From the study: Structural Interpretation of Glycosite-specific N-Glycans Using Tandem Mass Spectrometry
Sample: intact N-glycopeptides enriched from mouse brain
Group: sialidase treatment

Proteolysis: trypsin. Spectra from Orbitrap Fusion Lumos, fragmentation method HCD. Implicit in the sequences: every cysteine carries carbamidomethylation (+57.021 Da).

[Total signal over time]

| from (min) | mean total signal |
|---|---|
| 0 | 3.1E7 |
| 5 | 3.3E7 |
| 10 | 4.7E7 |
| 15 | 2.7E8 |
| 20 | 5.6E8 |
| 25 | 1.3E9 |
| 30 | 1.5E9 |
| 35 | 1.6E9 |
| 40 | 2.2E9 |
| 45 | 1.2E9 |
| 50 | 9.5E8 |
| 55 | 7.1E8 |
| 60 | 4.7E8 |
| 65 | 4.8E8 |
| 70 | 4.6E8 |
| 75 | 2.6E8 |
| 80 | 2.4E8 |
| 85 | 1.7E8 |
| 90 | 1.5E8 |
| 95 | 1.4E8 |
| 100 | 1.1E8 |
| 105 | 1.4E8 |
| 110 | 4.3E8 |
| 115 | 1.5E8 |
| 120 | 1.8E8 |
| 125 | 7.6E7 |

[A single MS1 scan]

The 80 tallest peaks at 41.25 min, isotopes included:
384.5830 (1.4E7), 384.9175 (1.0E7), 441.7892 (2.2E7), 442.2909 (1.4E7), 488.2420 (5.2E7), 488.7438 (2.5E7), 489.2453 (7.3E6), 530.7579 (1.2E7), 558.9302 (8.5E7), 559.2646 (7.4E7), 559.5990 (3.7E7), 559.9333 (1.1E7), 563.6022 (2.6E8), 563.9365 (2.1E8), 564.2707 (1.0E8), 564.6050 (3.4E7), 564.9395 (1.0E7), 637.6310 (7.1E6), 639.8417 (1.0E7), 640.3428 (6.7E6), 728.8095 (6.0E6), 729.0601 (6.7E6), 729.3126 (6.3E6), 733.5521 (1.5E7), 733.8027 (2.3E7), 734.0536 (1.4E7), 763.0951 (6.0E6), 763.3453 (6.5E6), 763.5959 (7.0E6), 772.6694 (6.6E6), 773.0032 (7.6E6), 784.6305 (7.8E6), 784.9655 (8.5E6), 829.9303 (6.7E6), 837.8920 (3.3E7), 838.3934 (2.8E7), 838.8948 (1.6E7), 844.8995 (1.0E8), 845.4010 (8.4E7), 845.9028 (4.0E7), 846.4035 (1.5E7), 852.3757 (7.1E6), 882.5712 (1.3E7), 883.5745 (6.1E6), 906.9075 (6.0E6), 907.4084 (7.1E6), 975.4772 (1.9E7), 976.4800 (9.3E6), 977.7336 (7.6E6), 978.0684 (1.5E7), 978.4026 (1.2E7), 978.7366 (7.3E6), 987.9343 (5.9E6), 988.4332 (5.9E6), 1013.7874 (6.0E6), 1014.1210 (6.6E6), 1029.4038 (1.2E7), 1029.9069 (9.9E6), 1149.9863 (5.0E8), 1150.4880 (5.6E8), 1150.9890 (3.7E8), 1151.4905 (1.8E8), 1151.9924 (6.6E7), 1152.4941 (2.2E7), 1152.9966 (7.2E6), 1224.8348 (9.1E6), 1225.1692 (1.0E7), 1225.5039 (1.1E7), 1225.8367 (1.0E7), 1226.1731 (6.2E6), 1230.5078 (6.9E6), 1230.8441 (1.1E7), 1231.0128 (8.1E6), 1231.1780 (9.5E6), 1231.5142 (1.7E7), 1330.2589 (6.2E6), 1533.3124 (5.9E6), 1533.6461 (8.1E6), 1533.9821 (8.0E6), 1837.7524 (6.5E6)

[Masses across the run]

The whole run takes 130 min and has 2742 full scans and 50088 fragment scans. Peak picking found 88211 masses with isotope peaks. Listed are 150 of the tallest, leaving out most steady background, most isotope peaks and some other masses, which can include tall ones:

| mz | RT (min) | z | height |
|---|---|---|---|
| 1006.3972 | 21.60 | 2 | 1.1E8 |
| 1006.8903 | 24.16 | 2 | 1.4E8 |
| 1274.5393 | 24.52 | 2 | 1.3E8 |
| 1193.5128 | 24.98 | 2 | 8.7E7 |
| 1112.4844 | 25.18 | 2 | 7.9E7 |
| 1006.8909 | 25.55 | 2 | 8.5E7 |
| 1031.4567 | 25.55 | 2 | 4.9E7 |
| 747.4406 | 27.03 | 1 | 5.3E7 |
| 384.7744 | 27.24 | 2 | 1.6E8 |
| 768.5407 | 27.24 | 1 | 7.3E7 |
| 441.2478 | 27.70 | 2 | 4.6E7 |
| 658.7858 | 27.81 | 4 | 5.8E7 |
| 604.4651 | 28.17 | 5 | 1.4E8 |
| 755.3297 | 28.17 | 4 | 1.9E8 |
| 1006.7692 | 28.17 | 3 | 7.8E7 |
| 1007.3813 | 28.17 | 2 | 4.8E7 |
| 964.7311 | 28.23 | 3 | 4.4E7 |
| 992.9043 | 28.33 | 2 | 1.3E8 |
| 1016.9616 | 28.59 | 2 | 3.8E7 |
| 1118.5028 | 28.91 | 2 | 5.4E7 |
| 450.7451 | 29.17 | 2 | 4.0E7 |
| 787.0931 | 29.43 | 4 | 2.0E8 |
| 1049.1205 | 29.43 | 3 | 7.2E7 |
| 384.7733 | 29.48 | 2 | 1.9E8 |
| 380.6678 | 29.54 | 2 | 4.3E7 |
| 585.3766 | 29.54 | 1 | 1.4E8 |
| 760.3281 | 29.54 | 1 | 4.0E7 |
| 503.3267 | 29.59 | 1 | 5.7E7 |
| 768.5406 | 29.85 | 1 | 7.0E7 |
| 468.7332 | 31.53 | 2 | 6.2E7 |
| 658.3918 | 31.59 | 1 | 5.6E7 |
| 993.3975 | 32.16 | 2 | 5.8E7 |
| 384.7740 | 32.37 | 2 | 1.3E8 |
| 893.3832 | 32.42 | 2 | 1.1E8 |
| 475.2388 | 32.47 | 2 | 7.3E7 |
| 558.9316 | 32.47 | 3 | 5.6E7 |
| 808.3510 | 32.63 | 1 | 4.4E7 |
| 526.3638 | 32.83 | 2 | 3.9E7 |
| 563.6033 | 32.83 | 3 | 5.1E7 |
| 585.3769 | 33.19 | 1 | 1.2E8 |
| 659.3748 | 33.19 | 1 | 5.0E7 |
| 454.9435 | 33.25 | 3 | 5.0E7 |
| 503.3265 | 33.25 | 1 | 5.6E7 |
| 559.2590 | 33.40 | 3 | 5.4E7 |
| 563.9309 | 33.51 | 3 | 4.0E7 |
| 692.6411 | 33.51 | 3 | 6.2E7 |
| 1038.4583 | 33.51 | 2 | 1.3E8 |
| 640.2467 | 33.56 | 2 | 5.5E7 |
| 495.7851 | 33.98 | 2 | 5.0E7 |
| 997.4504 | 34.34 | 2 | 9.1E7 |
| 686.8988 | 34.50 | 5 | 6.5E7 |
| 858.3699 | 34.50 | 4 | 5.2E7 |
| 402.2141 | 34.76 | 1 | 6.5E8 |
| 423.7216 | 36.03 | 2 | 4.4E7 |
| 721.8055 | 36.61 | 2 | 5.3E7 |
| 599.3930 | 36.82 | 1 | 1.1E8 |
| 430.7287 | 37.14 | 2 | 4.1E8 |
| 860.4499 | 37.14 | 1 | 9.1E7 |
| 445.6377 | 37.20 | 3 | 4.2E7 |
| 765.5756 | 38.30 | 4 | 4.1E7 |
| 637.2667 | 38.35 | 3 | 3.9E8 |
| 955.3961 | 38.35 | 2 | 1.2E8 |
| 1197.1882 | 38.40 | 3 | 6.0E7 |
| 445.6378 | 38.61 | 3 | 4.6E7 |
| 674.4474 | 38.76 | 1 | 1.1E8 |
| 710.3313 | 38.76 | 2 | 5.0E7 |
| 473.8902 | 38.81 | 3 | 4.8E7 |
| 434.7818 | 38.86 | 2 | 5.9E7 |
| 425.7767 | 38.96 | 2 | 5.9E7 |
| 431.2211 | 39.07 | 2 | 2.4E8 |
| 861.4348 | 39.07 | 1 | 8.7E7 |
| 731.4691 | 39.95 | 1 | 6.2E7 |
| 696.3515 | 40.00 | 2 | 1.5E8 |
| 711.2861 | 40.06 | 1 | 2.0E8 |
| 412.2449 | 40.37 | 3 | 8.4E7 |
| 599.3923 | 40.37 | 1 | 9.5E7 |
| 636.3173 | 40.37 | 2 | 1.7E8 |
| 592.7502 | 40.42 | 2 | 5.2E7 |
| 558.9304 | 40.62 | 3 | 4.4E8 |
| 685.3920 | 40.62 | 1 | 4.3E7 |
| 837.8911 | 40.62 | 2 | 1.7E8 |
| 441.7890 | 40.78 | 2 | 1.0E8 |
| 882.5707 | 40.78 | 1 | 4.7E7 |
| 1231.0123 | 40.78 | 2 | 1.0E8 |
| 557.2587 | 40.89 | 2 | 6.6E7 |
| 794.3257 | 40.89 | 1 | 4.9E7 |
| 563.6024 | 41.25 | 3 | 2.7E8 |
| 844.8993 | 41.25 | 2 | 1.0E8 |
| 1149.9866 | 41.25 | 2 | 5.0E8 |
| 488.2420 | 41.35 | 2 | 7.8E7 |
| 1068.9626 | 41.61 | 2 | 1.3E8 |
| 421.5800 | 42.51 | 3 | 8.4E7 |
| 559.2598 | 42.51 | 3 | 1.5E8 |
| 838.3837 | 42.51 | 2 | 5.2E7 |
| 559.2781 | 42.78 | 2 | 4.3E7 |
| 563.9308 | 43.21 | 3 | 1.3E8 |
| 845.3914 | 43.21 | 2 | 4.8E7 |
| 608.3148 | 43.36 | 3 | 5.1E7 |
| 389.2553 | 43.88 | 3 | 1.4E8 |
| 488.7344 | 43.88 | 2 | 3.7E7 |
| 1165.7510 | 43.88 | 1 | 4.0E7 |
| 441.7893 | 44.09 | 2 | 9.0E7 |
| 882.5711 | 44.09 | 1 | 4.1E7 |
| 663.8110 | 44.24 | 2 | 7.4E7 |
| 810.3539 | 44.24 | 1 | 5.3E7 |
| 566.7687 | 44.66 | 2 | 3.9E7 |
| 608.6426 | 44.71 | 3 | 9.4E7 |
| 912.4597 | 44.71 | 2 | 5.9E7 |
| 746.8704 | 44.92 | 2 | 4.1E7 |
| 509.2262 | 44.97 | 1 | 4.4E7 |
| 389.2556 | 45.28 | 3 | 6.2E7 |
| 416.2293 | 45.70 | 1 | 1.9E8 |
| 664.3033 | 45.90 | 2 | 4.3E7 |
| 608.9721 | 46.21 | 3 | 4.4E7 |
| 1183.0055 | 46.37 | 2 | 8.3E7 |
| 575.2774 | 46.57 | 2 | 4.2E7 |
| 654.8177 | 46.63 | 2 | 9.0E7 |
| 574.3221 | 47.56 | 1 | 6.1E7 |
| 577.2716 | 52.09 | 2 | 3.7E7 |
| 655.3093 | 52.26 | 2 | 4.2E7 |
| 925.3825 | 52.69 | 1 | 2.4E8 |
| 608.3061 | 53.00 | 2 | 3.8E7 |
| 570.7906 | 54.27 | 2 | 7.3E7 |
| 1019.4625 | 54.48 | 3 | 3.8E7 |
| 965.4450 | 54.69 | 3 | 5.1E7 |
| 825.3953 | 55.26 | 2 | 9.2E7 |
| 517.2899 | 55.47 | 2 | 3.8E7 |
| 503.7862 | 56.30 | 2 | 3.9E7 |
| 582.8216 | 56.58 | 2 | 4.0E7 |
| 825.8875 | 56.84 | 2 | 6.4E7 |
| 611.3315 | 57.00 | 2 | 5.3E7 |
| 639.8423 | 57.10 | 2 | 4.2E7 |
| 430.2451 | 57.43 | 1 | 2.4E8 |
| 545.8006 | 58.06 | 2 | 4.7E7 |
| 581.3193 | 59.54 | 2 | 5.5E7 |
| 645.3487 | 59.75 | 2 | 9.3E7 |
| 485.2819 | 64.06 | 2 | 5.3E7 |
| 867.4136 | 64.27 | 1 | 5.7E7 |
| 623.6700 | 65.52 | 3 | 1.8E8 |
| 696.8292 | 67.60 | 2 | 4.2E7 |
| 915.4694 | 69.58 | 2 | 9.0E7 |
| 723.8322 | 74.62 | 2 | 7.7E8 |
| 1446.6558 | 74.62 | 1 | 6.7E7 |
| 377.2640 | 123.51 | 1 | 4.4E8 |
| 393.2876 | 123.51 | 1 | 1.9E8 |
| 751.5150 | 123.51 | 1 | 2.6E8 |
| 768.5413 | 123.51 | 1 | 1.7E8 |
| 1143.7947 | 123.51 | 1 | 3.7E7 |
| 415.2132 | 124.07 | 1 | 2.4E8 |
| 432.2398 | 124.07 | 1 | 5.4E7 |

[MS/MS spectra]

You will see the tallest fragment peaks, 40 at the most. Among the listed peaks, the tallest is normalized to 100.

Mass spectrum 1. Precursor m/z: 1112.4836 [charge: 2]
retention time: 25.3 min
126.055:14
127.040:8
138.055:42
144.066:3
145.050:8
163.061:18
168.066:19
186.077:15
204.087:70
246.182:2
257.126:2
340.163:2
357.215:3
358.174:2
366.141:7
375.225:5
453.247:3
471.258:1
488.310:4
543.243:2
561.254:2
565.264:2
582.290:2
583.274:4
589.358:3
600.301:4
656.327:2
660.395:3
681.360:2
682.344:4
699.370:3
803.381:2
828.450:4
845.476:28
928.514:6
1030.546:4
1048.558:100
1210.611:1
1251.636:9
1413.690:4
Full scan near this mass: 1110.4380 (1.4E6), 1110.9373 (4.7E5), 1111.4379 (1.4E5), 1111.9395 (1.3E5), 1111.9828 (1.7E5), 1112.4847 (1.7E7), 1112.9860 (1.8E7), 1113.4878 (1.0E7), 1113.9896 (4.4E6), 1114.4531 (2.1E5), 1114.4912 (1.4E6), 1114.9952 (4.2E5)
Likeliest peptide: AN(HexNAc2Hex6)ATIEVK
Conf.: 0.90
Source protein: Neuroplastin (Nptn, P97300)
Peaks accounted for:
| m/z | ion |
|---|---|
| 246.182 | y2 +VK |
| 375.225 | y3 +E |
| 488.310 | y4 +I |
| 589.358 | y5 +T |
| 660.395 | y6 +A |
| 257.126 | b3 +ANA |
| 358.174 | b4 +T |
| 471.258 | b5 +I |
| 600.301 | b6 +E |
| 699.370 | b7 +V |
| 357.215 | y3-H2O |
| 340.163 | b4-H2O |
| 453.247 | b5-H2O |
| 582.290 | b6-H2O |
| 583.274 | b6-NH3 |
| 681.360 | b7-H2O |
| 682.344 | b7-NH3 |
| 138.055 | ox HexNAc fragment |
| 144.066 | ox HexNAc fragment |
| 168.066 | ox HexNAc-2H2O |
| 186.077 | ox HexNAc-H2O |
| 204.087 | ox HexNAc |
| 366.141 | ox HexHexNAc |
| 845.476 | Y0 |
| 1048.558 | Y1 |
| 1251.636 | Y2 |
| 1413.690 | Y3 |

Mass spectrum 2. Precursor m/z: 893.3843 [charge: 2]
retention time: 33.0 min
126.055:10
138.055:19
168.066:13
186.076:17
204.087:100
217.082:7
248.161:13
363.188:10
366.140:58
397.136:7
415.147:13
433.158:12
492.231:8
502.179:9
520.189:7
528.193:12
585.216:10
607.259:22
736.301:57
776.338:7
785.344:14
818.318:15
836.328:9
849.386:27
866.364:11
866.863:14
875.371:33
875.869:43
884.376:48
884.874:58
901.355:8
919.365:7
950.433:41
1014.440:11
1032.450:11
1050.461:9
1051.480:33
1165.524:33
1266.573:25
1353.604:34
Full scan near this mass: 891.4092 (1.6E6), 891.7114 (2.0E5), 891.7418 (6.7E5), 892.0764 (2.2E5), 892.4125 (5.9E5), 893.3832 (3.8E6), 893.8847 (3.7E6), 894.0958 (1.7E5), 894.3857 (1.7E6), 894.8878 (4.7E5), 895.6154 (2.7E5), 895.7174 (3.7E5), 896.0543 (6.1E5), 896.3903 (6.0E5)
Likeliest peptide: ESSESTNTTIEDEDTK
Conf.: 0.99
Source protein: Calcium/calmodulin-dependent protein kinase type II subunit alpha (Camk2a, P11798)
Peaks accounted for:
| m/z | ion |
|---|---|
| 248.161 | y2 +TK |
| 363.188 | y3 +D |
| 492.231 | y4 +E |
| 607.259 | y5 +D |
| 736.301 | y6 +E |
| 849.386 | y7 +I |
| 950.433 | y8 +T |
| 1051.480 | y9 +T |
| 1165.524 | y10 +N |
| 1266.573 | y11 +T |
| 1353.604 | y12 +S |
| 785.344 | y14++ +SE |
| 217.082 | b2 +ES |
| 433.158 | b4 +SE |
| 520.189 | b5 +S |
| 836.328 | b8 +TNT |
| 1050.461 | b10 +TI |
| 776.338 | y14-H2O++ |
| 415.147 | b4-H2O |
| 502.179 | b5-H2O |
| 818.318 | b8-H2O |
| 919.365 | b9-H2O |
| 1032.450 | b10-H2O |
| 884.376 | p-H2O++ |
| 884.874 | p-NH3++ |

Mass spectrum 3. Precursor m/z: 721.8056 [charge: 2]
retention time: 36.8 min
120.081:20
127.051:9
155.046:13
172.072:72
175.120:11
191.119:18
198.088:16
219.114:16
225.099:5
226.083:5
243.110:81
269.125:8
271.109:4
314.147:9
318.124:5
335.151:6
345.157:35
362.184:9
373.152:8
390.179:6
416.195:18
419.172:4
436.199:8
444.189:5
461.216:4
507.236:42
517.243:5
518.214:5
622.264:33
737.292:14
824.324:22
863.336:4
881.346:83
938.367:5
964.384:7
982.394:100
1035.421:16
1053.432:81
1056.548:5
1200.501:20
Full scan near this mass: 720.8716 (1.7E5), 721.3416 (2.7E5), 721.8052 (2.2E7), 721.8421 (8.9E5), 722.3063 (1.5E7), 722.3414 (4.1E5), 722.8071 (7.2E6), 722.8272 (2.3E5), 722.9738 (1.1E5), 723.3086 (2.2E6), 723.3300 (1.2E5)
Likeliest peptide: GNAFATGSDDATCR
Conf.: 0.99
Source protein: Guanine nucleotide-binding protein G(I)/G(S)/G(T) subunit beta-1 (Gnb1, P62874)
Peaks accounted for:
| m/z | ion |
|---|---|
| 175.120 | y1 +R |
| 335.151 | y2 +C |
| 436.199 | y3 +T |
| 507.236 | y4 +A |
| 622.264 | y5 +D |
| 737.292 | y6 +D |
| 824.324 | y7 +S |
| 881.346 | y8 +G |
| 982.394 | y9 +T |
| 1053.432 | y10 +A |
| 1200.501 | y11 +F |
| 172.072 | b2 +GN |
| 243.110 | b3 +A |
| 390.179 | b4 +F |
| 461.216 | b5 +A |
| 318.124 | y2-NH3 |
| 419.172 | y3-NH3 |
| 863.336 | y8-H2O |
| 964.384 | y9-H2O |
| 1035.421 | y10-H2O |
| 518.214 | y10-H2O++ |
| 155.046 | b2-NH3 |
| 225.099 | b3-H2O |
| 226.083 | b3-NH3 |
| 373.152 | b4-NH3 |
| 444.189 | b5-NH3 |
| 362.184 | a4 |
| 191.119 | int. AF-CO |
| 219.114 | int. AF |
| 120.081 | F immonium |

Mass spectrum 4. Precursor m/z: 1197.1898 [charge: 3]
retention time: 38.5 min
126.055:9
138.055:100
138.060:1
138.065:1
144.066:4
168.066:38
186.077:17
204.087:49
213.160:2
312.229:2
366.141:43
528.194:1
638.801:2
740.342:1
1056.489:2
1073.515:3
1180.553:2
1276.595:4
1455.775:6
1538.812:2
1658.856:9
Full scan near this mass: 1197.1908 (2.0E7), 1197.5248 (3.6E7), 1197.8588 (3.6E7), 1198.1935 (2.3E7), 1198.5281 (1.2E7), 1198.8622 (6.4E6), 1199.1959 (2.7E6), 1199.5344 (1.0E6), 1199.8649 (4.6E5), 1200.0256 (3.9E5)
Likeliest peptide: VLVAPPSEEANTTK, glycosylated (about 2134 Da of glycan, composition uncertain)
Conf.: 0.90
Source protein: Excitatory amino acid transporter 2 (Slc1a2, P43006)
Peaks accounted for:
| m/z | ion |
|---|---|
| 1073.515 | y10 |
| 213.160 | b2 +VL |
| 312.229 | b3 +V |
| 1056.489 | y10-NH3 |
| 138.055 | ox HexNAc fragment |
| 144.066 | ox HexNAc fragment |
| 168.066 | ox HexNAc-2H2O |
| 186.077 | ox HexNAc-H2O |
| 204.087 | ox HexNAc |
| 366.141 | ox HexHexNAc |
| 528.194 | ox Hex2HexNAc |
| 1455.775 | Y0 |
| 1658.856 | Y1 |

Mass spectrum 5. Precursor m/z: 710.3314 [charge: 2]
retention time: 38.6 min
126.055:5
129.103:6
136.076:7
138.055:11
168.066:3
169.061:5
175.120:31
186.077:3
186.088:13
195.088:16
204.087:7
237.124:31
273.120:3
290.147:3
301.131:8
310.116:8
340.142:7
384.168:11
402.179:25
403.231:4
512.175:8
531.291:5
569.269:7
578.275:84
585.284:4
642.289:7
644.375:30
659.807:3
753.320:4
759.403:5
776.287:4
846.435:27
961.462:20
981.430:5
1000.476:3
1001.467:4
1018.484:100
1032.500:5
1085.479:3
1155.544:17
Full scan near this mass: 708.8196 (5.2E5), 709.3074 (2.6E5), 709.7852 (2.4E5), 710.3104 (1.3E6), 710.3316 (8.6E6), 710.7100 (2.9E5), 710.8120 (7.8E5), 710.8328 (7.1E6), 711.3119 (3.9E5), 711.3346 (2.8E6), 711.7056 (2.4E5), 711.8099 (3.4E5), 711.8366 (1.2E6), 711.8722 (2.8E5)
Likeliest peptide: TYHGDSDLQLDR
Conf.: 0.99
Source protein: Tubulin beta-5 chain (Tubb5, P99024)
Peaks accounted for:
| m/z | ion |
|---|---|
| 175.120 | y1 +R |
| 290.147 | y2 +D |
| 403.231 | y3 +L |
| 531.291 | y4 +Q |
| 644.375 | y5 +L |
| 759.403 | y6 +D |
| 846.435 | y7 +S |
| 961.462 | y8 +D |
| 1018.484 | y9 +G |
| 1155.544 | y10 +H |
| 578.275 | y10++ |
| 659.807 | y11++ +Y |
| 402.179 | b3 +TYH |
| 776.287 | b7 |
| 273.120 | y2-NH3 |
| 1000.476 | y9-H2O |
| 569.269 | y10-H2O++ |
| 384.168 | b3-H2O |
| 237.124 | a2 |
| 195.088 | int. HG |
| 301.131 | int. YH |
| 310.116 | int. HGD |
| 136.076 | Y immonium |

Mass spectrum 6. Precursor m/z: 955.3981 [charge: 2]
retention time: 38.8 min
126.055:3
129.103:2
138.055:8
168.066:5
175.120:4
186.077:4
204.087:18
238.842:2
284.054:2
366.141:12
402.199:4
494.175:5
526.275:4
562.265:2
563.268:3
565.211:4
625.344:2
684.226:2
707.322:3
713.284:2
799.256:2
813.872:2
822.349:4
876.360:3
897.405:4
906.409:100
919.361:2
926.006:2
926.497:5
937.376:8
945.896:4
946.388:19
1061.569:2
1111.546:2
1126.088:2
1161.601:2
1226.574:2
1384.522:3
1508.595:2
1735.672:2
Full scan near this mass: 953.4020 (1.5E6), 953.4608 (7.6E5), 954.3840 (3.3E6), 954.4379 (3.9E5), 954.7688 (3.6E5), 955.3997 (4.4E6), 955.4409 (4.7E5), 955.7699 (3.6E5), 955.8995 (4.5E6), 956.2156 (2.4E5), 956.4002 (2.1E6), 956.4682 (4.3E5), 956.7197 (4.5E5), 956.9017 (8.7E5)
Likeliest peptide: SAKDS(ph)DDEEEVVHVDR
Conf.: 0.85
Source protein: Syntaxin-1B (Stx1b, P61264)
Peaks accounted for:
| m/z | ion |
|---|---|
| 175.120 | y1 +R |
| 526.275 | y4 +HVD |
| 625.344 | y5 +V |
| 1111.546 | y9 |
| 1226.574 | y10 +D |
| 1508.595 | y12 +S(ph)D |
| 876.360 | y14++ +KD |
| 402.199 | b4 |
| 684.226 | b6 +S(ph)D |
| 799.256 | b7 +D |
| 1384.522 | b12 |
| 1735.672 | b15 +HVD |
| 906.409 | p-H3PO4++ |
| 946.388 | p-H2O++ |

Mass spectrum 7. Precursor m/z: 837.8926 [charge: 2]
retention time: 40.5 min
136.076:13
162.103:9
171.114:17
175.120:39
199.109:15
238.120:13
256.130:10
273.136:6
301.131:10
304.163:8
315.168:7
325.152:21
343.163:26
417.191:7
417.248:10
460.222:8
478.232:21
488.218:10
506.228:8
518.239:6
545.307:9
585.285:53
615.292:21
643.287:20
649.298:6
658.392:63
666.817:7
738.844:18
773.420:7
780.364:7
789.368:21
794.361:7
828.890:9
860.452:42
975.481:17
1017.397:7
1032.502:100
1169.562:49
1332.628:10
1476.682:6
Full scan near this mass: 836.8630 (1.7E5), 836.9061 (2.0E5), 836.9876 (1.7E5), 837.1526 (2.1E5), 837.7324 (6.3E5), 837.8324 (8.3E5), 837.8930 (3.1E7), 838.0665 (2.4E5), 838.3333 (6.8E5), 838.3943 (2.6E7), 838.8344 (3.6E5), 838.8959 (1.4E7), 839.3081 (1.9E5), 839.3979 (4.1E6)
Likeliest peptide: PTGSYHGDSDLQLER
Conf.: 0.99
Source protein: Tubulin beta-2B chain (Tubb2b, Q9CWF2) (or a close relative)
Peaks accounted for:
| m/z | ion |
|---|---|
| 175.120 | y1 +R |
| 304.163 | y2 +E |
| 417.248 | y3 +L |
| 545.307 | y4 +Q |
| 658.392 | y5 +L |
| 773.420 | y6 +D |
| 860.452 | y7 +S |
| 975.481 | y8 +D |
| 1032.502 | y9 +G |
| 1169.562 | y10 +H |
| 585.285 | y10++ |
| 1332.628 | y11 +Y |
| 666.817 | y11++ |
| 1476.682 | y13 +GS |
| 738.844 | y13++ |
| 789.368 | y14++ +T |
| 199.109 | b2 +PT |
| 256.130 | b3 +G |
| 343.163 | b4 +S |
| 506.228 | b5 +Y |
| 643.287 | b6 +H |
| 1017.397 | b10 |
| 780.364 | y14-H2O++ |
| 238.120 | b3-H2O |
| 325.152 | b4-H2O |
| 488.218 | b5-H2O |
| 171.114 | a2 |
| 315.168 | a4 |
| 478.232 | a5 |
| 615.292 | a6 |
| 828.890 | p-H2O++ |
| 273.136 | int. YH-CO |
| 301.131 | int. YH |
| 136.076 | Y immonium |

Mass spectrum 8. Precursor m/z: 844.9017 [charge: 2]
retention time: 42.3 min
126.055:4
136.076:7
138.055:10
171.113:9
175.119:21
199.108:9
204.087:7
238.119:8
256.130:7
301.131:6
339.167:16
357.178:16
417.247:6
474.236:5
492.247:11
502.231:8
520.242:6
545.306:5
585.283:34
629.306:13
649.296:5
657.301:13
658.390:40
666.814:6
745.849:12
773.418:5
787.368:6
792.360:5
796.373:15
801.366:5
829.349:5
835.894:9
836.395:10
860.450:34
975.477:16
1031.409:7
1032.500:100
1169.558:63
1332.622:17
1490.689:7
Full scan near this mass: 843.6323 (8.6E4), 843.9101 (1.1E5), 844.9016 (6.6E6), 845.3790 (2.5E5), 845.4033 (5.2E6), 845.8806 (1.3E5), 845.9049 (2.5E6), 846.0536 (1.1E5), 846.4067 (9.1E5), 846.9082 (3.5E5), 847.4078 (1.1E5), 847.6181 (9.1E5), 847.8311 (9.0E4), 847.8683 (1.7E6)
Likeliest peptide: PTGTYHGDSDLQLER
Conf.: 0.99
Source protein: Tubulin beta-4B chain (Tubb4b, P68372) (or a close relative)
Peaks accounted for:
| m/z | ion |
|---|---|
| 175.119 | y1 +R |
| 417.247 | y3 +LE |
| 545.306 | y4 +Q |
| 658.390 | y5 +L |
| 773.418 | y6 +D |
| 860.450 | y7 +S |
| 975.477 | y8 +D |
| 1032.500 | y9 +G |
| 1169.558 | y10 +H |
| 585.283 | y10++ |
| 1332.622 | y11 +Y |
| 666.814 | y11++ |
| 1490.689 | y13 +GT |
| 745.849 | y13++ |
| 796.373 | y14++ +T |
| 199.108 | b2 +PT |
| 256.130 | b3 +G |
| 357.178 | b4 +T |
| 520.242 | b5 +Y |
| 657.301 | b6 +H |
| 829.349 | b8 +GD |
| 1031.409 | b10 +SD |
| 787.368 | y14-H2O++ |
| 238.119 | b3-H2O |
| 339.167 | b4-H2O |
| 502.231 | b5-H2O |
| 171.113 | a2 |
| 492.247 | a5 |
| 629.306 | a6 |
| 835.894 | p-H2O++ |
| 301.131 | int. YH |
| 136.076 | Y immonium |
| 836.395 | p-H2O++ isotope |

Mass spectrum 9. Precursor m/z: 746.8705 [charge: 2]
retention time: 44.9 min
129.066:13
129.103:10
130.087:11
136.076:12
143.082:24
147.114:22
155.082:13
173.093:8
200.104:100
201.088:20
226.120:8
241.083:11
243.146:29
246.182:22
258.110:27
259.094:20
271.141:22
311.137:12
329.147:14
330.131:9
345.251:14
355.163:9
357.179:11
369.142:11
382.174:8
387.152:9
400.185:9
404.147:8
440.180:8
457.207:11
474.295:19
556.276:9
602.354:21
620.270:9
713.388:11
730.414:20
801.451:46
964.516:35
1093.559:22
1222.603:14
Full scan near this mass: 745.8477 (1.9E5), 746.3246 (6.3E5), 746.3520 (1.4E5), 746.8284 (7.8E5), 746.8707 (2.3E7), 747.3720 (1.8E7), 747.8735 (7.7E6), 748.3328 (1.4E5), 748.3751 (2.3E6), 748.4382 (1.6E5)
Likeliest peptide: AAGAEEYAQQEVVK
Conf.: 0.99
Source protein: 2',3'-cyclic-nucleotide 3'-phosphodiesterase (Cnp, P16330)
Peaks accounted for:
| m/z | ion |
|---|---|
| 147.114 | y1 +K |
| 246.182 | y2 +V |
| 345.251 | y3 +V |
| 474.295 | y4 +E |
| 602.354 | y5 +Q |
| 730.414 | y6 +Q |
| 801.451 | y7 +A |
| 964.516 | y8 +Y |
| 1093.559 | y9 +E |
| 1222.603 | y10 +E |
| 143.082 | b2 +AA |
| 200.104 | b3 +G |
| 271.141 | b4 +A |
| 400.185 | b5 +E |
| 129.103 | y1-H2O |
| 130.087 | y1-NH3 |
| 713.388 | y6-NH3 |
| 382.174 | b5-H2O |
| 243.146 | a4 |
| 129.066 | int. AG |
| 173.093 | int. AE-CO |
| 201.088 | int. AE |
| 241.083 | int. EE-H2O |
| 258.110 | int. QE |
| 259.094 | int. EE |
| 329.147 | int. AGAE |
| 330.131 | int. AEE |
| 357.179 | int. QEV |
| 387.152 | int. GAEE |
| 457.207 | int. AQQE |
| 136.076 | Y immonium |

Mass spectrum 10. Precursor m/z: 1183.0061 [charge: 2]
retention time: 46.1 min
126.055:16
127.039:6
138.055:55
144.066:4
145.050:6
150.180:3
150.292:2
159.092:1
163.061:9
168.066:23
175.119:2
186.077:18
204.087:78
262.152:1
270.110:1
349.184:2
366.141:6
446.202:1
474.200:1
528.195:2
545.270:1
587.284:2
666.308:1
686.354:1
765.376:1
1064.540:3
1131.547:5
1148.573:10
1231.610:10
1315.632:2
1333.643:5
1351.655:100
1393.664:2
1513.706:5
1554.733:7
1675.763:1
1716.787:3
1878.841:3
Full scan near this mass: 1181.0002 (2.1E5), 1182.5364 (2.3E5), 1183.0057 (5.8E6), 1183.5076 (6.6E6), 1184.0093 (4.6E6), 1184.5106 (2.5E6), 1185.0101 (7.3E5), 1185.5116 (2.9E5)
Likeliest peptide: GTEWLVN(HexNAc2Hex5)SSR
Conf.: 0.90
Source protein: Contactin-1 (Cntn1, P12960)
Peaks accounted for:
| m/z | ion |
|---|---|
| 175.119 | y1 +R |
| 262.152 | y2 +S |
| 349.184 | y3 +S |
| 474.200 | b4 |
| 587.284 | b5 +L |
| 686.354 | b6 +V |
| 446.202 | y4-NH3 |
| 545.270 | y5-NH3 |
| 270.110 | b3-H2O |
| 138.055 | ox HexNAc fragment |
| 144.066 | ox HexNAc fragment |
| 168.066 | ox HexNAc-2H2O |
| 186.077 | ox HexNAc-H2O |
| 204.087 | ox HexNAc |
| 366.141 | ox HexHexNAc |
| 528.195 | ox Hex2HexNAc |
| 1148.573 | Y0 |
| 1351.655 | Y1 |
| 1554.733 | Y2 |
| 1716.787 | Y3 |
| 1878.841 | Y4 |
| 159.092 | W immonium |

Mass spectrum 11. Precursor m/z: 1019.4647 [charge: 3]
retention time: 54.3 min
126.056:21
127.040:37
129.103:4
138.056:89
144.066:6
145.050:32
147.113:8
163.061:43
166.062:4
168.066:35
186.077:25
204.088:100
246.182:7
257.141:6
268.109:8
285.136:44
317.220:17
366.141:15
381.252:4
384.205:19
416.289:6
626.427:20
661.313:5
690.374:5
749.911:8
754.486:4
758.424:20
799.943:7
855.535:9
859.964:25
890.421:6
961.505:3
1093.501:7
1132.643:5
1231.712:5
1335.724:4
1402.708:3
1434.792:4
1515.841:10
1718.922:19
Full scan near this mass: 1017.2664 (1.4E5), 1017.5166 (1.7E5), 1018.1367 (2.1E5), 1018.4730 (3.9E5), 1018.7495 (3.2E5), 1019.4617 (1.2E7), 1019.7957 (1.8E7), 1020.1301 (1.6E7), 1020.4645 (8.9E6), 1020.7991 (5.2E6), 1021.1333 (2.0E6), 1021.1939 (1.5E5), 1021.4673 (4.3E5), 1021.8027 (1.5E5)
Likeliest peptide: FHVN(HexNAc2Hex7)YTQPLVAVK
Conf.: 0.90
Source protein: Sodium/potassium-transporting ATPase subunit beta-2 (Atp1b2, P14231)
Peaks accounted for:
| m/z | ion |
|---|---|
| 147.113 | y1 +K |
| 246.182 | y2 +V |
| 317.220 | y3 +A |
| 416.289 | y4 +V |
| 626.427 | y6 +PL |
| 754.486 | y7 +Q |
| 855.535 | y8 +T |
| 1132.643 | y10 +NY |
| 1231.712 | y11 +V |
| 285.136 | b2 +FH |
| 384.205 | b3 +V |
| 661.313 | b5 +NY |
| 890.421 | b7 +TQ |
| 129.103 | y1-H2O |
| 257.141 | a2 |
| 138.056 | ox HexNAc fragment |
| 144.066 | ox HexNAc fragment |
| 168.066 | ox HexNAc-2H2O |
| 186.077 | ox HexNAc-H2O |
| 204.088 | ox HexNAc |
| 366.141 | ox HexHexNAc |
| 758.424 | Y0++ |
| 859.964 | Y1++ |
| 961.505 | Y2++ |
| 1515.841 | Y0 |
| 1718.922 | Y1 |
| 381.252 | int. PLVA |

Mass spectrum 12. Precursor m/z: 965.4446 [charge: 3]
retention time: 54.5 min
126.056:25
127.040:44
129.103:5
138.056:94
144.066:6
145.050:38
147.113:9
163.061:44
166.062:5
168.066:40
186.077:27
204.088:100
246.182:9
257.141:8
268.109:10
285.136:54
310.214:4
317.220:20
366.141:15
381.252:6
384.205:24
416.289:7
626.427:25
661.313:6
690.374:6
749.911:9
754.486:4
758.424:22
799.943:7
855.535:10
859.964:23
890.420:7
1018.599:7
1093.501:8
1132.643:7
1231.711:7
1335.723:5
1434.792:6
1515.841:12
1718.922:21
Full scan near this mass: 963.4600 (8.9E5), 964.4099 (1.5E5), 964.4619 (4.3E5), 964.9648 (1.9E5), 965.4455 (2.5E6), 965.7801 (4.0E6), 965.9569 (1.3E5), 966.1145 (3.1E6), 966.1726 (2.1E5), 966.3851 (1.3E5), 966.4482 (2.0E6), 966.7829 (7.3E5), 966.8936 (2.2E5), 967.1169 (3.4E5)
Likeliest peptide: NYM(ox)SNPSYNYEIVNRASLACGPMVK
Conf.: 0.55
Also possible: NYMSNPSYNYEIVNRASLACGPM(ox)VK (0.05)
Source protein: Cytoplasmic dynein 1 heavy chain 1 (Dync1h1, Q9JHU4), if the peptide is right
Fragments explained for the first candidate:
| m/z | ion |
|---|---|
| 147.113 | y1 +K |
| 246.182 | y2 +V |
| 1515.841 | y14 |
| 758.424 | y14++ |
| 129.103 | y1-H2O |
| 749.911 | y14-NH3++ |
| 1093.501 | b19-H2O++ |

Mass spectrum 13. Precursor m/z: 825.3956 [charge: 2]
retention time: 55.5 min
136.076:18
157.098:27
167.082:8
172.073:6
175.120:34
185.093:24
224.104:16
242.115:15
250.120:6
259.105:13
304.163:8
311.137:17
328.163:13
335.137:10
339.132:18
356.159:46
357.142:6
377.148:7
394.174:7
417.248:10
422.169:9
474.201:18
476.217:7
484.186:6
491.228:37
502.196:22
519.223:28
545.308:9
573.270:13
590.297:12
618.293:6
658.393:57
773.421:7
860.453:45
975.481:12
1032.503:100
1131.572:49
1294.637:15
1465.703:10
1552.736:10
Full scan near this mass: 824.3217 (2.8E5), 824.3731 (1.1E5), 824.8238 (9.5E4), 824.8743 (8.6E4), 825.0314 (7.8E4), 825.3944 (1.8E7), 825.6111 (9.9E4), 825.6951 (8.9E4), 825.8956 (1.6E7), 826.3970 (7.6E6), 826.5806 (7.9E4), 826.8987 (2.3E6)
Likeliest peptide: PSGNYVGDSDLQLER
Conf.: 0.99
Source protein: Tubulin beta-3 chain (Tubb3, Q9ERD7) (or a close relative)
Peaks accounted for:
| m/z | ion |
|---|---|
| 175.120 | y1 +R |
| 304.163 | y2 +E |
| 417.248 | y3 +L |
| 545.308 | y4 +Q |
| 658.393 | y5 +L |
| 773.421 | y6 +D |
| 860.453 | y7 +S |
| 975.481 | y8 +D |
| 1032.503 | y9 +G |
| 1131.572 | y10 +V |
| 1294.637 | y11 +Y |
| 1465.703 | y13 +GN |
| 1552.736 | y14 +S |
| 185.093 | b2 +PS |
| 242.115 | b3 +G |
| 356.159 | b4 +N |
| 519.223 | b5 +Y |
| 618.293 | b6 +V |
| 167.082 | b2-H2O |
| 224.104 | b3-H2O |
| 339.132 | b4-NH3 |
| 502.196 | b5-NH3 |
| 157.098 | a2 |
| 328.163 | a4 |
| 491.228 | a5 |
| 590.297 | a6 |
| 172.073 | int. GN |
| 259.105 | int. SGN |
| 335.137 | int. GNY |
| 422.169 | int. SGNY |
| 136.076 | Y immonium |

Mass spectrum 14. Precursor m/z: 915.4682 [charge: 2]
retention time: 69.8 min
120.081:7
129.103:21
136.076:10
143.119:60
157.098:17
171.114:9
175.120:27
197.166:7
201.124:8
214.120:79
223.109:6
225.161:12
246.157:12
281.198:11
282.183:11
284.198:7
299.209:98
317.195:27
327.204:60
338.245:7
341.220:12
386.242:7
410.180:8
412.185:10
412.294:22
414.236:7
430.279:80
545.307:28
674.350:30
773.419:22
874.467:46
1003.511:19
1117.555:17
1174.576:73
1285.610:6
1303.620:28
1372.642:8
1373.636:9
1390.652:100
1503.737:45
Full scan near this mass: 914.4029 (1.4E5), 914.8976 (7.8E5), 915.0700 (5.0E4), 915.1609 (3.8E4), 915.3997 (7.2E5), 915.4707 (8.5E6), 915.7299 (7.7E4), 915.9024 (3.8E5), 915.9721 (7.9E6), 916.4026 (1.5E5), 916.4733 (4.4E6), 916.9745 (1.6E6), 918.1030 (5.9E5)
Likeliest peptide: GVGIISEGNETVEDIAAR
Conf.: 0.99
Source protein: Sodium/potassium-transporting ATPase subunit alpha-3 (Atp1a3, Q6PIC6) (or a close relative)
Peaks accounted for:
| m/z | ion |
|---|---|
| 175.120 | y1 +R |
| 246.157 | y2 +A |
| 317.195 | y3 +A |
| 430.279 | y4 +I |
| 545.307 | y5 +D |
| 674.350 | y6 +E |
| 773.419 | y7 +V |
| 874.467 | y8 +T |
| 1003.511 | y9 +E |
| 1117.555 | y10 +N |
| 1174.576 | y11 +G |
| 1303.620 | y12 +E |
| 1390.652 | y13 +S |
| 1503.737 | y14 +I |
| 157.098 | b2 +GV |
| 214.120 | b3 +G |
| 327.204 | b4 +I |
| 1372.642 | y13-H2O |
| 1373.636 | y13-NH3 |
| 129.103 | a2 |
| 299.209 | a4 |
| 143.119 | int. GI-CO |
| 171.114 | int. GI |
| 201.124 | int. IS |
| 284.198 | int. GII |

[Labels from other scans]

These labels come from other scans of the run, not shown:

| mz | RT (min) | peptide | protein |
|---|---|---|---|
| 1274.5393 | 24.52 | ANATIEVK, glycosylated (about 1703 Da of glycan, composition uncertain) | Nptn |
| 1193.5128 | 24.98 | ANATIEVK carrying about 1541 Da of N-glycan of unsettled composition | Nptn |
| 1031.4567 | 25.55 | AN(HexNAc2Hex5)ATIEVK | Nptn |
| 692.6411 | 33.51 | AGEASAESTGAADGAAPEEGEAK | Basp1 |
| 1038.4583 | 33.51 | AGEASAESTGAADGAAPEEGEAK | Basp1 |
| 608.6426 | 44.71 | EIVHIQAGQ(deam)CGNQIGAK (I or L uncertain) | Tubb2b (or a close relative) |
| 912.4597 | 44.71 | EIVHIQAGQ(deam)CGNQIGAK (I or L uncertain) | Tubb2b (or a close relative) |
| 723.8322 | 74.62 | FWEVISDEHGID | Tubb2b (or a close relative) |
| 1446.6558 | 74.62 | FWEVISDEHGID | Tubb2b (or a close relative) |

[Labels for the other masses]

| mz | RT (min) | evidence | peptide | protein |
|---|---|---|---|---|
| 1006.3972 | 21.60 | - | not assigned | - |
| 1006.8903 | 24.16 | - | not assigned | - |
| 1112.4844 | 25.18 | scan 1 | AN(HexNAc2Hex6)ATIEVK | Nptn |
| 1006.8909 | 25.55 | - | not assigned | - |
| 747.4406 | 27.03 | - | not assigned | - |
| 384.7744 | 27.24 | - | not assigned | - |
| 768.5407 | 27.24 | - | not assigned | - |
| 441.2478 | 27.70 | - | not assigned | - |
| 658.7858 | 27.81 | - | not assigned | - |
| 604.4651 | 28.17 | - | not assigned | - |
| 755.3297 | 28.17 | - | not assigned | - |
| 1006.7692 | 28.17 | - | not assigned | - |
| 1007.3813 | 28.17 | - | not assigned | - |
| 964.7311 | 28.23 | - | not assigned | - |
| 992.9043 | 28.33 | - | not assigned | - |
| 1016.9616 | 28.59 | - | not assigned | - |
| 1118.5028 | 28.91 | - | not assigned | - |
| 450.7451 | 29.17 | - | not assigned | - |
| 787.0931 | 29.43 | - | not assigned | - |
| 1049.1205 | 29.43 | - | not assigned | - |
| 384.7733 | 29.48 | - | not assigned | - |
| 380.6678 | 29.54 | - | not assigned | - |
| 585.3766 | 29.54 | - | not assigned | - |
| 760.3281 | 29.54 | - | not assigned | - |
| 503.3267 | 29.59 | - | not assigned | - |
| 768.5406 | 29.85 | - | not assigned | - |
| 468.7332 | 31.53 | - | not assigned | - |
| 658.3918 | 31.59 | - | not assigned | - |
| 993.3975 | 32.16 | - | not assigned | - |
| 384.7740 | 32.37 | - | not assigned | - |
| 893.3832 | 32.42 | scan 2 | ESSESTNTTIEDEDTK | Camk2a |
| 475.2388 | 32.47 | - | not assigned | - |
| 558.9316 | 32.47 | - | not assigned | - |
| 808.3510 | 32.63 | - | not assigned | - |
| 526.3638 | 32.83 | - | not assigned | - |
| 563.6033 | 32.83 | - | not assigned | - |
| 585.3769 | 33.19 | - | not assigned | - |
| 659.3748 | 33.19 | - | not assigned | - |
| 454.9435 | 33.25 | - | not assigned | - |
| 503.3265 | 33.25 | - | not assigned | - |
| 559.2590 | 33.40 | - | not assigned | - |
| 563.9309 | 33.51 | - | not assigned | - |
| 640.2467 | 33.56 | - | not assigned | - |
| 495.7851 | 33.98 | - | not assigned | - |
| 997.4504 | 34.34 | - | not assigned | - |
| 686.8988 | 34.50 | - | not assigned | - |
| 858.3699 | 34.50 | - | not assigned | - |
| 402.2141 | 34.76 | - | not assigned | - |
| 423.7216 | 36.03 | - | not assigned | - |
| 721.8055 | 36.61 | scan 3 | GNAFATGSDDATCR | Gnb1 |
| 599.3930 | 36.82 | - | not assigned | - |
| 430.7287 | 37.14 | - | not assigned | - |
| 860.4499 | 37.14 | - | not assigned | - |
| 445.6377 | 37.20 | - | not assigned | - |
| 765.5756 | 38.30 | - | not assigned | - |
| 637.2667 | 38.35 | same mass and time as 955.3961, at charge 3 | SAKDS(ph)DDEEEVVHVDR | Stx1b |
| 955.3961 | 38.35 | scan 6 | SAKDS(ph)DDEEEVVHVDR | Stx1b |
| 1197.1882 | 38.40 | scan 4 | VLVAPPSEEANTTK with an N-glycan of about 2134 Da, composition not settled | Slc1a2 |
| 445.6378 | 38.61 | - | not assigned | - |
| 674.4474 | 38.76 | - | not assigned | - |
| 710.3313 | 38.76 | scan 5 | TYHGDSDLQLDR | Tubb5 |
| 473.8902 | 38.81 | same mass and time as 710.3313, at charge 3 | TYHGDSDLQLDR | Tubb5 |
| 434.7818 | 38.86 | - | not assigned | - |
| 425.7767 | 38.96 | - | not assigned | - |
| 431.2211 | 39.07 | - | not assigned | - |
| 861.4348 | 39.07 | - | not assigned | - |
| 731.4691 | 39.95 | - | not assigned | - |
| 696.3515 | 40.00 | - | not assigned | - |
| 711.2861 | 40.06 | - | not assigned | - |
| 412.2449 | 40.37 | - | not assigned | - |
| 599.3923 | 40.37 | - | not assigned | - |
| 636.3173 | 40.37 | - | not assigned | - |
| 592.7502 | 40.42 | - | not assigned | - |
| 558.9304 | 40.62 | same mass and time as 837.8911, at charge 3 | PTGSYHGDSDLQLER | Tubb2b (or a close relative) |
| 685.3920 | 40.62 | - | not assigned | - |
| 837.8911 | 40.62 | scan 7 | PTGSYHGDSDLQLER | Tubb2b (or a close relative) |
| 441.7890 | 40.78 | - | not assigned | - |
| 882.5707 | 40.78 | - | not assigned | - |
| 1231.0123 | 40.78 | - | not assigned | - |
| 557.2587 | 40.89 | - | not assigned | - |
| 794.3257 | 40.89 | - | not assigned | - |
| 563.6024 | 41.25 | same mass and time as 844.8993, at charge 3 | PTGTYHGDSDLQLER | Tubb4b (or a close relative) |
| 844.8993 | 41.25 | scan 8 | PTGTYHGDSDLQLER | Tubb4b (or a close relative) |
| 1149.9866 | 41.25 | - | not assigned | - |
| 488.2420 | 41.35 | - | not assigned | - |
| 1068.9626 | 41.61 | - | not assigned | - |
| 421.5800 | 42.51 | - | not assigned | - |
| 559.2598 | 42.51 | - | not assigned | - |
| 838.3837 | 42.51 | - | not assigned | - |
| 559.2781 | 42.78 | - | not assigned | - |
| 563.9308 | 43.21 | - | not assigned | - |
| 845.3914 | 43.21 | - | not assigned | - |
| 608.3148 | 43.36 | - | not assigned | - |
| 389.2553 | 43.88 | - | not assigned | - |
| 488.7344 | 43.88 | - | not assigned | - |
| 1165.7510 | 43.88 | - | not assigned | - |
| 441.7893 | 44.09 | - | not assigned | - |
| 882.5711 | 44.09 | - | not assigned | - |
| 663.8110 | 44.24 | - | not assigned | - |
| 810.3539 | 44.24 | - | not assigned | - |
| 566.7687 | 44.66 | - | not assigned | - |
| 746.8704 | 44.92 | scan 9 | AAGAEEYAQQEVVK | Cnp |
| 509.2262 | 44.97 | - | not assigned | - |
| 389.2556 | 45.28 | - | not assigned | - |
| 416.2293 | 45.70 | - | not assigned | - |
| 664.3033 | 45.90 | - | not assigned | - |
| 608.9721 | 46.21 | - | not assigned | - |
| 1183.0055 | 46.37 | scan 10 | GTEWLVN(HexNAc2Hex5)SSR | Cntn1 |
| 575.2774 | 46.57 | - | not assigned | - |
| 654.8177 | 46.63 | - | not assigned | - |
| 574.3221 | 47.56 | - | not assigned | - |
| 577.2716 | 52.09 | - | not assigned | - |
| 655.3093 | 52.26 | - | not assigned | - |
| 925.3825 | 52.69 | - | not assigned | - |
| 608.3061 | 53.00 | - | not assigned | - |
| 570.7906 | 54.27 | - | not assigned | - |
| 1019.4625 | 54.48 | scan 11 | FHVN(HexNAc2Hex7)YTQPLVAVK | Atp1b2 |
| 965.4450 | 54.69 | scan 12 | NYM(ox)SNPSYNYEIVNRASLACGPMVK (uncertain) | Dync1h1, if the peptide is right |
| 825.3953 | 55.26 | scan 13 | PSGNYVGDSDLQLER | Tubb3 (or a close relative) |
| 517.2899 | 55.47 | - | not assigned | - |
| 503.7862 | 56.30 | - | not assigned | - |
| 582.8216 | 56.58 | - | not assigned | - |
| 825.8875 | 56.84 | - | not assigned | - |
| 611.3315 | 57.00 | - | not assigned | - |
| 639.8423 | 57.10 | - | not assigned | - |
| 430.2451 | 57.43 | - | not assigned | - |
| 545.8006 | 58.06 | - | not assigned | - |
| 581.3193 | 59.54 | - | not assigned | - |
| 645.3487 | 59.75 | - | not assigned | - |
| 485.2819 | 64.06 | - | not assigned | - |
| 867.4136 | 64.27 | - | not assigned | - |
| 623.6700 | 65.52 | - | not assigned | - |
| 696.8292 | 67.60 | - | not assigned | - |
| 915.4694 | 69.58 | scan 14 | GVGIISEGNETVEDIAAR | Atp1a3 (or a close relative) |
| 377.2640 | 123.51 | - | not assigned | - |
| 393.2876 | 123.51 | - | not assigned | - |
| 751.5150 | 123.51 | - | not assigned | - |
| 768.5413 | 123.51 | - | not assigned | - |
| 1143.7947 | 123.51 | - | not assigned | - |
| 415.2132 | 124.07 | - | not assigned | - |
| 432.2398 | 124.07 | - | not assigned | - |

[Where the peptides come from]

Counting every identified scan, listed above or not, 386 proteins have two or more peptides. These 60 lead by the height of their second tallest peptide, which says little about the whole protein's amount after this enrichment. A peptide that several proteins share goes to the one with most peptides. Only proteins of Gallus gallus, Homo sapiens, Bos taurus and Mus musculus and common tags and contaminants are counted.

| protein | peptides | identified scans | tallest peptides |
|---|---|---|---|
| Tubulin beta-2B chain (Tubb2b, Q9CWF2) (or a close relative) | 69 | 464 | 7.7E8 1.7E8 5.9E7 |
| Tubulin beta-4B chain (Tubb4b, P68372) (or a close relative) | 19 | 197 | 1.0E8 2.3E7 6.8E6 |
| Syntaxin-1B (Stx1b, P61264) | 14 | 50 | 1.2E8 2.3E7 2.1E7 |
| Neuroplastin (Nptn, P97300) | 8 | 169 | 1.3E8 2.1E7 2.1E7 |
| Contactin-1 (Cntn1, P12960) | 15 | 134 | 8.3E7 2.1E7 4.6E6 |
| Syntaxin-1A (Stx1a, O35526) | 7 | 31 | 2.5E7 2.0E7 4.8E6 |
| Sodium/potassium-transporting ATPase subunit beta-2 (Atp1b2, P14231) | 6 | 97 | 3.8E7 1.8E7 4.0E6 |
| Tubulin alpha-1A chain (Tuba1a, P68369) (or a close relative) | 56 | 638 | 1.7E7 1.6E7 1.5E7 |
| Excitatory amino acid transporter 2 (Slc1a2, P43006) | 8 | 102 | 6.0E7 1.5E7 4.0E6 |
| Disintegrin and metalloproteinase domain-containing protein 22 (Adam22, Q9R1V6) | 2 | 14 | 1.5E7 1.4E7 |
| Neurofilament medium polypeptide (Nefm, P08553) | 21 | 68 | 2.3E7 1.2E7 9.5E6 |
| Heat shock protein HSP 90-beta (Hsp90ab1, P11499) | 21 | 50 | 1.4E7 1.2E7 6.6E6 |
| Neurotrimin (Ntm, Q99PJ0) | 9 | 64 | 2.1E7 1.1E7 1.9E6 |
| Sodium/potassium-transporting ATPase subunit alpha-3 (Atp1a3, Q6PIC6) | 43 | 251 | 9.0E7 9.7E6 6.4E6 |
| Non-selective voltage-gated ion channel VDAC1 (Vdac1, Q60932) | 11 | 146 | 1.4E7 9.4E6 8.1E6 |
| Neurofascin (Nfasc, Q810U3) | 8 | 44 | 3.1E7 8.1E6 1.2E6 |
| Prenylcysteine oxidase 1 (Pcyox1, Q9CQF9) | 5 | 12 | 1.5E7 8.1E6 7.9E5 |
| Beta-soluble NSF attachment protein (Napb, P28663) | 4 | 27 | 2.4E7 7.5E6 5.1E6 |
| Tubulin beta-3 chain (Tubb3, Q9ERD7) (or a close relative) | 15 | 92 | 9.2E7 7.2E6 2.2E6 |
| Microtubule-associated protein 2 (Map2, P20357) | 30 | 136 | 7.4E6 7.0E6 6.4E6 |
| Guanine nucleotide-binding protein G(I)/G(S)/G(T) subunit beta-2 (Gnb2, P62880) | 5 | 13 | 1.8E7 6.9E6 2.3E5 |
| Nucleophosmin (Npm1, Q61937) | 27 | 54 | 1.0E7 6.6E6 5.1E6 |
| Tenascin-R (Tnr, Q8BYI9) | 13 | 39 | 1.2E7 6.4E6 3.1E6 |
| Brain acid soluble protein 1 (Basp1, Q91XV3) | 23 | 214 | 1.3E8 6.2E6 6.0E6 |
| Ankyrin-2 (Ank2, Q8C8R3) | 15 | 57 | 1.1E7 6.2E6 4.9E6 |
| Heat shock protein HSP 90-alpha (Hsp90aa1, P07901) | 15 | 54 | 3.4E7 6.1E6 4.6E6 |
| BDNF/NT-3 growth factors receptor (Ntrk2, P15209) | 3 | 33 | 8.2E6 6.1E6 1.2E6 |
| Dematin (Dmtn, Q9WV69) | 4 | 16 | 1.6E7 6.0E6 2.7E6 |
| Contactin-associated protein-like 2 (Cntnap2, Q9CPW0) | 5 | 14 | 1.4E7 5.9E6 5.0E6 |
| Guanine nucleotide-binding protein G(i) subunit alpha-1 (Gnai1, B2RSH2) | 4 | 6 | 7.3E6 5.9E6 3.1E5 |
| Microtubule-associated protein 1B (Map1b, P14873) | 44 | 121 | 9.2E6 5.5E6 4.1E6 |
| Neuronal cell adhesion molecule (Nrcam, Q810U4) | 11 | 33 | 1.1E7 5.4E6 2.9E6 |
| Tubulin alpha-4A chain (Tuba4a, P68368) | 11 | 24 | 5.7E6 5.3E6 3.0E6 |
| Neural cell adhesion molecule 2 (Ncam2, O35136) | 2 | 7 | 1.2E7 5.2E6 |
| Tyrosine-protein phosphatase non-receptor type substrate 1 (Sirpa, P97797) | 11 | 56 | 8.6E6 5.0E6 3.3E6 |
| Glyceraldehyde-3-phosphate dehydrogenase (Gapdh, P16858) | 43 | 331 | 3.2E7 4.9E6 3.7E6 |
| Sodium/potassium-transporting ATPase subunit alpha-2 (Atp1a2, Q6PIE5) | 9 | 39 | 7.0E6 4.9E6 1.5E6 |
| Protein phosphatase 3 catalytic subunit alpha (Ppp3ca, P63328) | 7 | 25 | 5.0E6 4.8E6 2.6E6 |
| Cytochrome c, somatic (Cycs, P62897) | 2 | 8 | 6.4E6 4.8E6 |
| Fructose-bisphosphate aldolase A (Aldoa, P05064) | 7 | 22 | 5.3E6 4.7E6 2.8E6 |
| Neural cell adhesion molecule 1 (Ncam1, P13595) | 18 | 89 | 7.6E6 4.6E6 3.7E6 |
| Glutamate receptor ionotropic, NMDA 2B (Grin2b, Q01097) | 4 | 19 | 4.9E6 4.5E6 2.3E6 |
| Non-selective voltage-gated ion channel VDAC2 (Vdac2, Q60930) | 4 | 87 | 3.0E7 4.4E6 2.0E6 |
| Myristoylated alanine-rich C-kinase substrate (Marcks, P26645) | 20 | 65 | 1.5E7 4.4E6 2.8E6 |
| Mitochondrial import receptor subunit TOM22 homolog (Tomm22, Q9CPQ3) | 6 | 25 | 5.3E6 4.3E6 2.0E6 |
| Neurofilament heavy polypeptide (Nefh, P19246) | 6 | 19 | 1.2E7 4.2E6 1.7E6 |
| ATP synthase F(1) complex catalytic subunit beta, mitochondrial (Atp5f1b, P56480) | 25 | 81 | 2.2E7 4.0E6 3.6E6 |
| Synapsin-1 (Syn1, O88935) | 14 | 54 | 4.3E6 4.0E6 3.3E6 |
| Calnexin (Canx, P35564) | 7 | 12 | 7.6E6 4.0E6 2.7E6 |
| E3 ubiquitin-protein ligase UBR4 (Ubr4, A2AN08) | 4 | 8 | 2.9E7 4.0E6 1.4E6 |
| Spectrin beta chain, non-erythrocytic 1 (Sptbn1, Q62261) | 16 | 35 | 6.9E6 3.7E6 2.3E6 |
| 60 kDa heat shock protein, mitochondrial (Hspd1, P63038) | 10 | 32 | 5.5E6 3.7E6 2.6E6 |
| Dihydropyrimidinase-related protein 2 (Dpysl2, O08553) | 10 | 25 | 1.2E7 3.7E6 2.9E6 |
| Prolow-density lipoprotein receptor-related protein 1 (Lrp1, Q91ZX7) | 11 | 20 | 9.9E6 3.7E6 3.3E6 |
| Microtubule-associated protein 1A (Map1a, Q9QYR6) | 12 | 62 | 5.8E6 3.6E6 3.0E6 |
| Synaptic vesicle glycoprotein 2A (Sv2a, Q9JIS5) | 8 | 31 | 1.1E7 3.6E6 9.7E5 |
| A-type potassium channel modulatory protein DPP6 (Dpp6, Q9Z218) | 3 | 22 | 9.0E6 3.6E6 1.0E6 |
| 14-3-3 protein theta (Ywhaq, P68254) | 4 | 9 | 5.5E6 3.6E6 7.1E5 |
| Sodium/potassium-transporting ATPase subunit beta-1 (Atp1b1, P14094) | 11 | 106 | 3.8E6 3.5E6 2.6E6 |
| Endoplasmin (Hsp90b1, P08113) | 5 | 22 | 3.7E6 3.5E6 1.6E6 |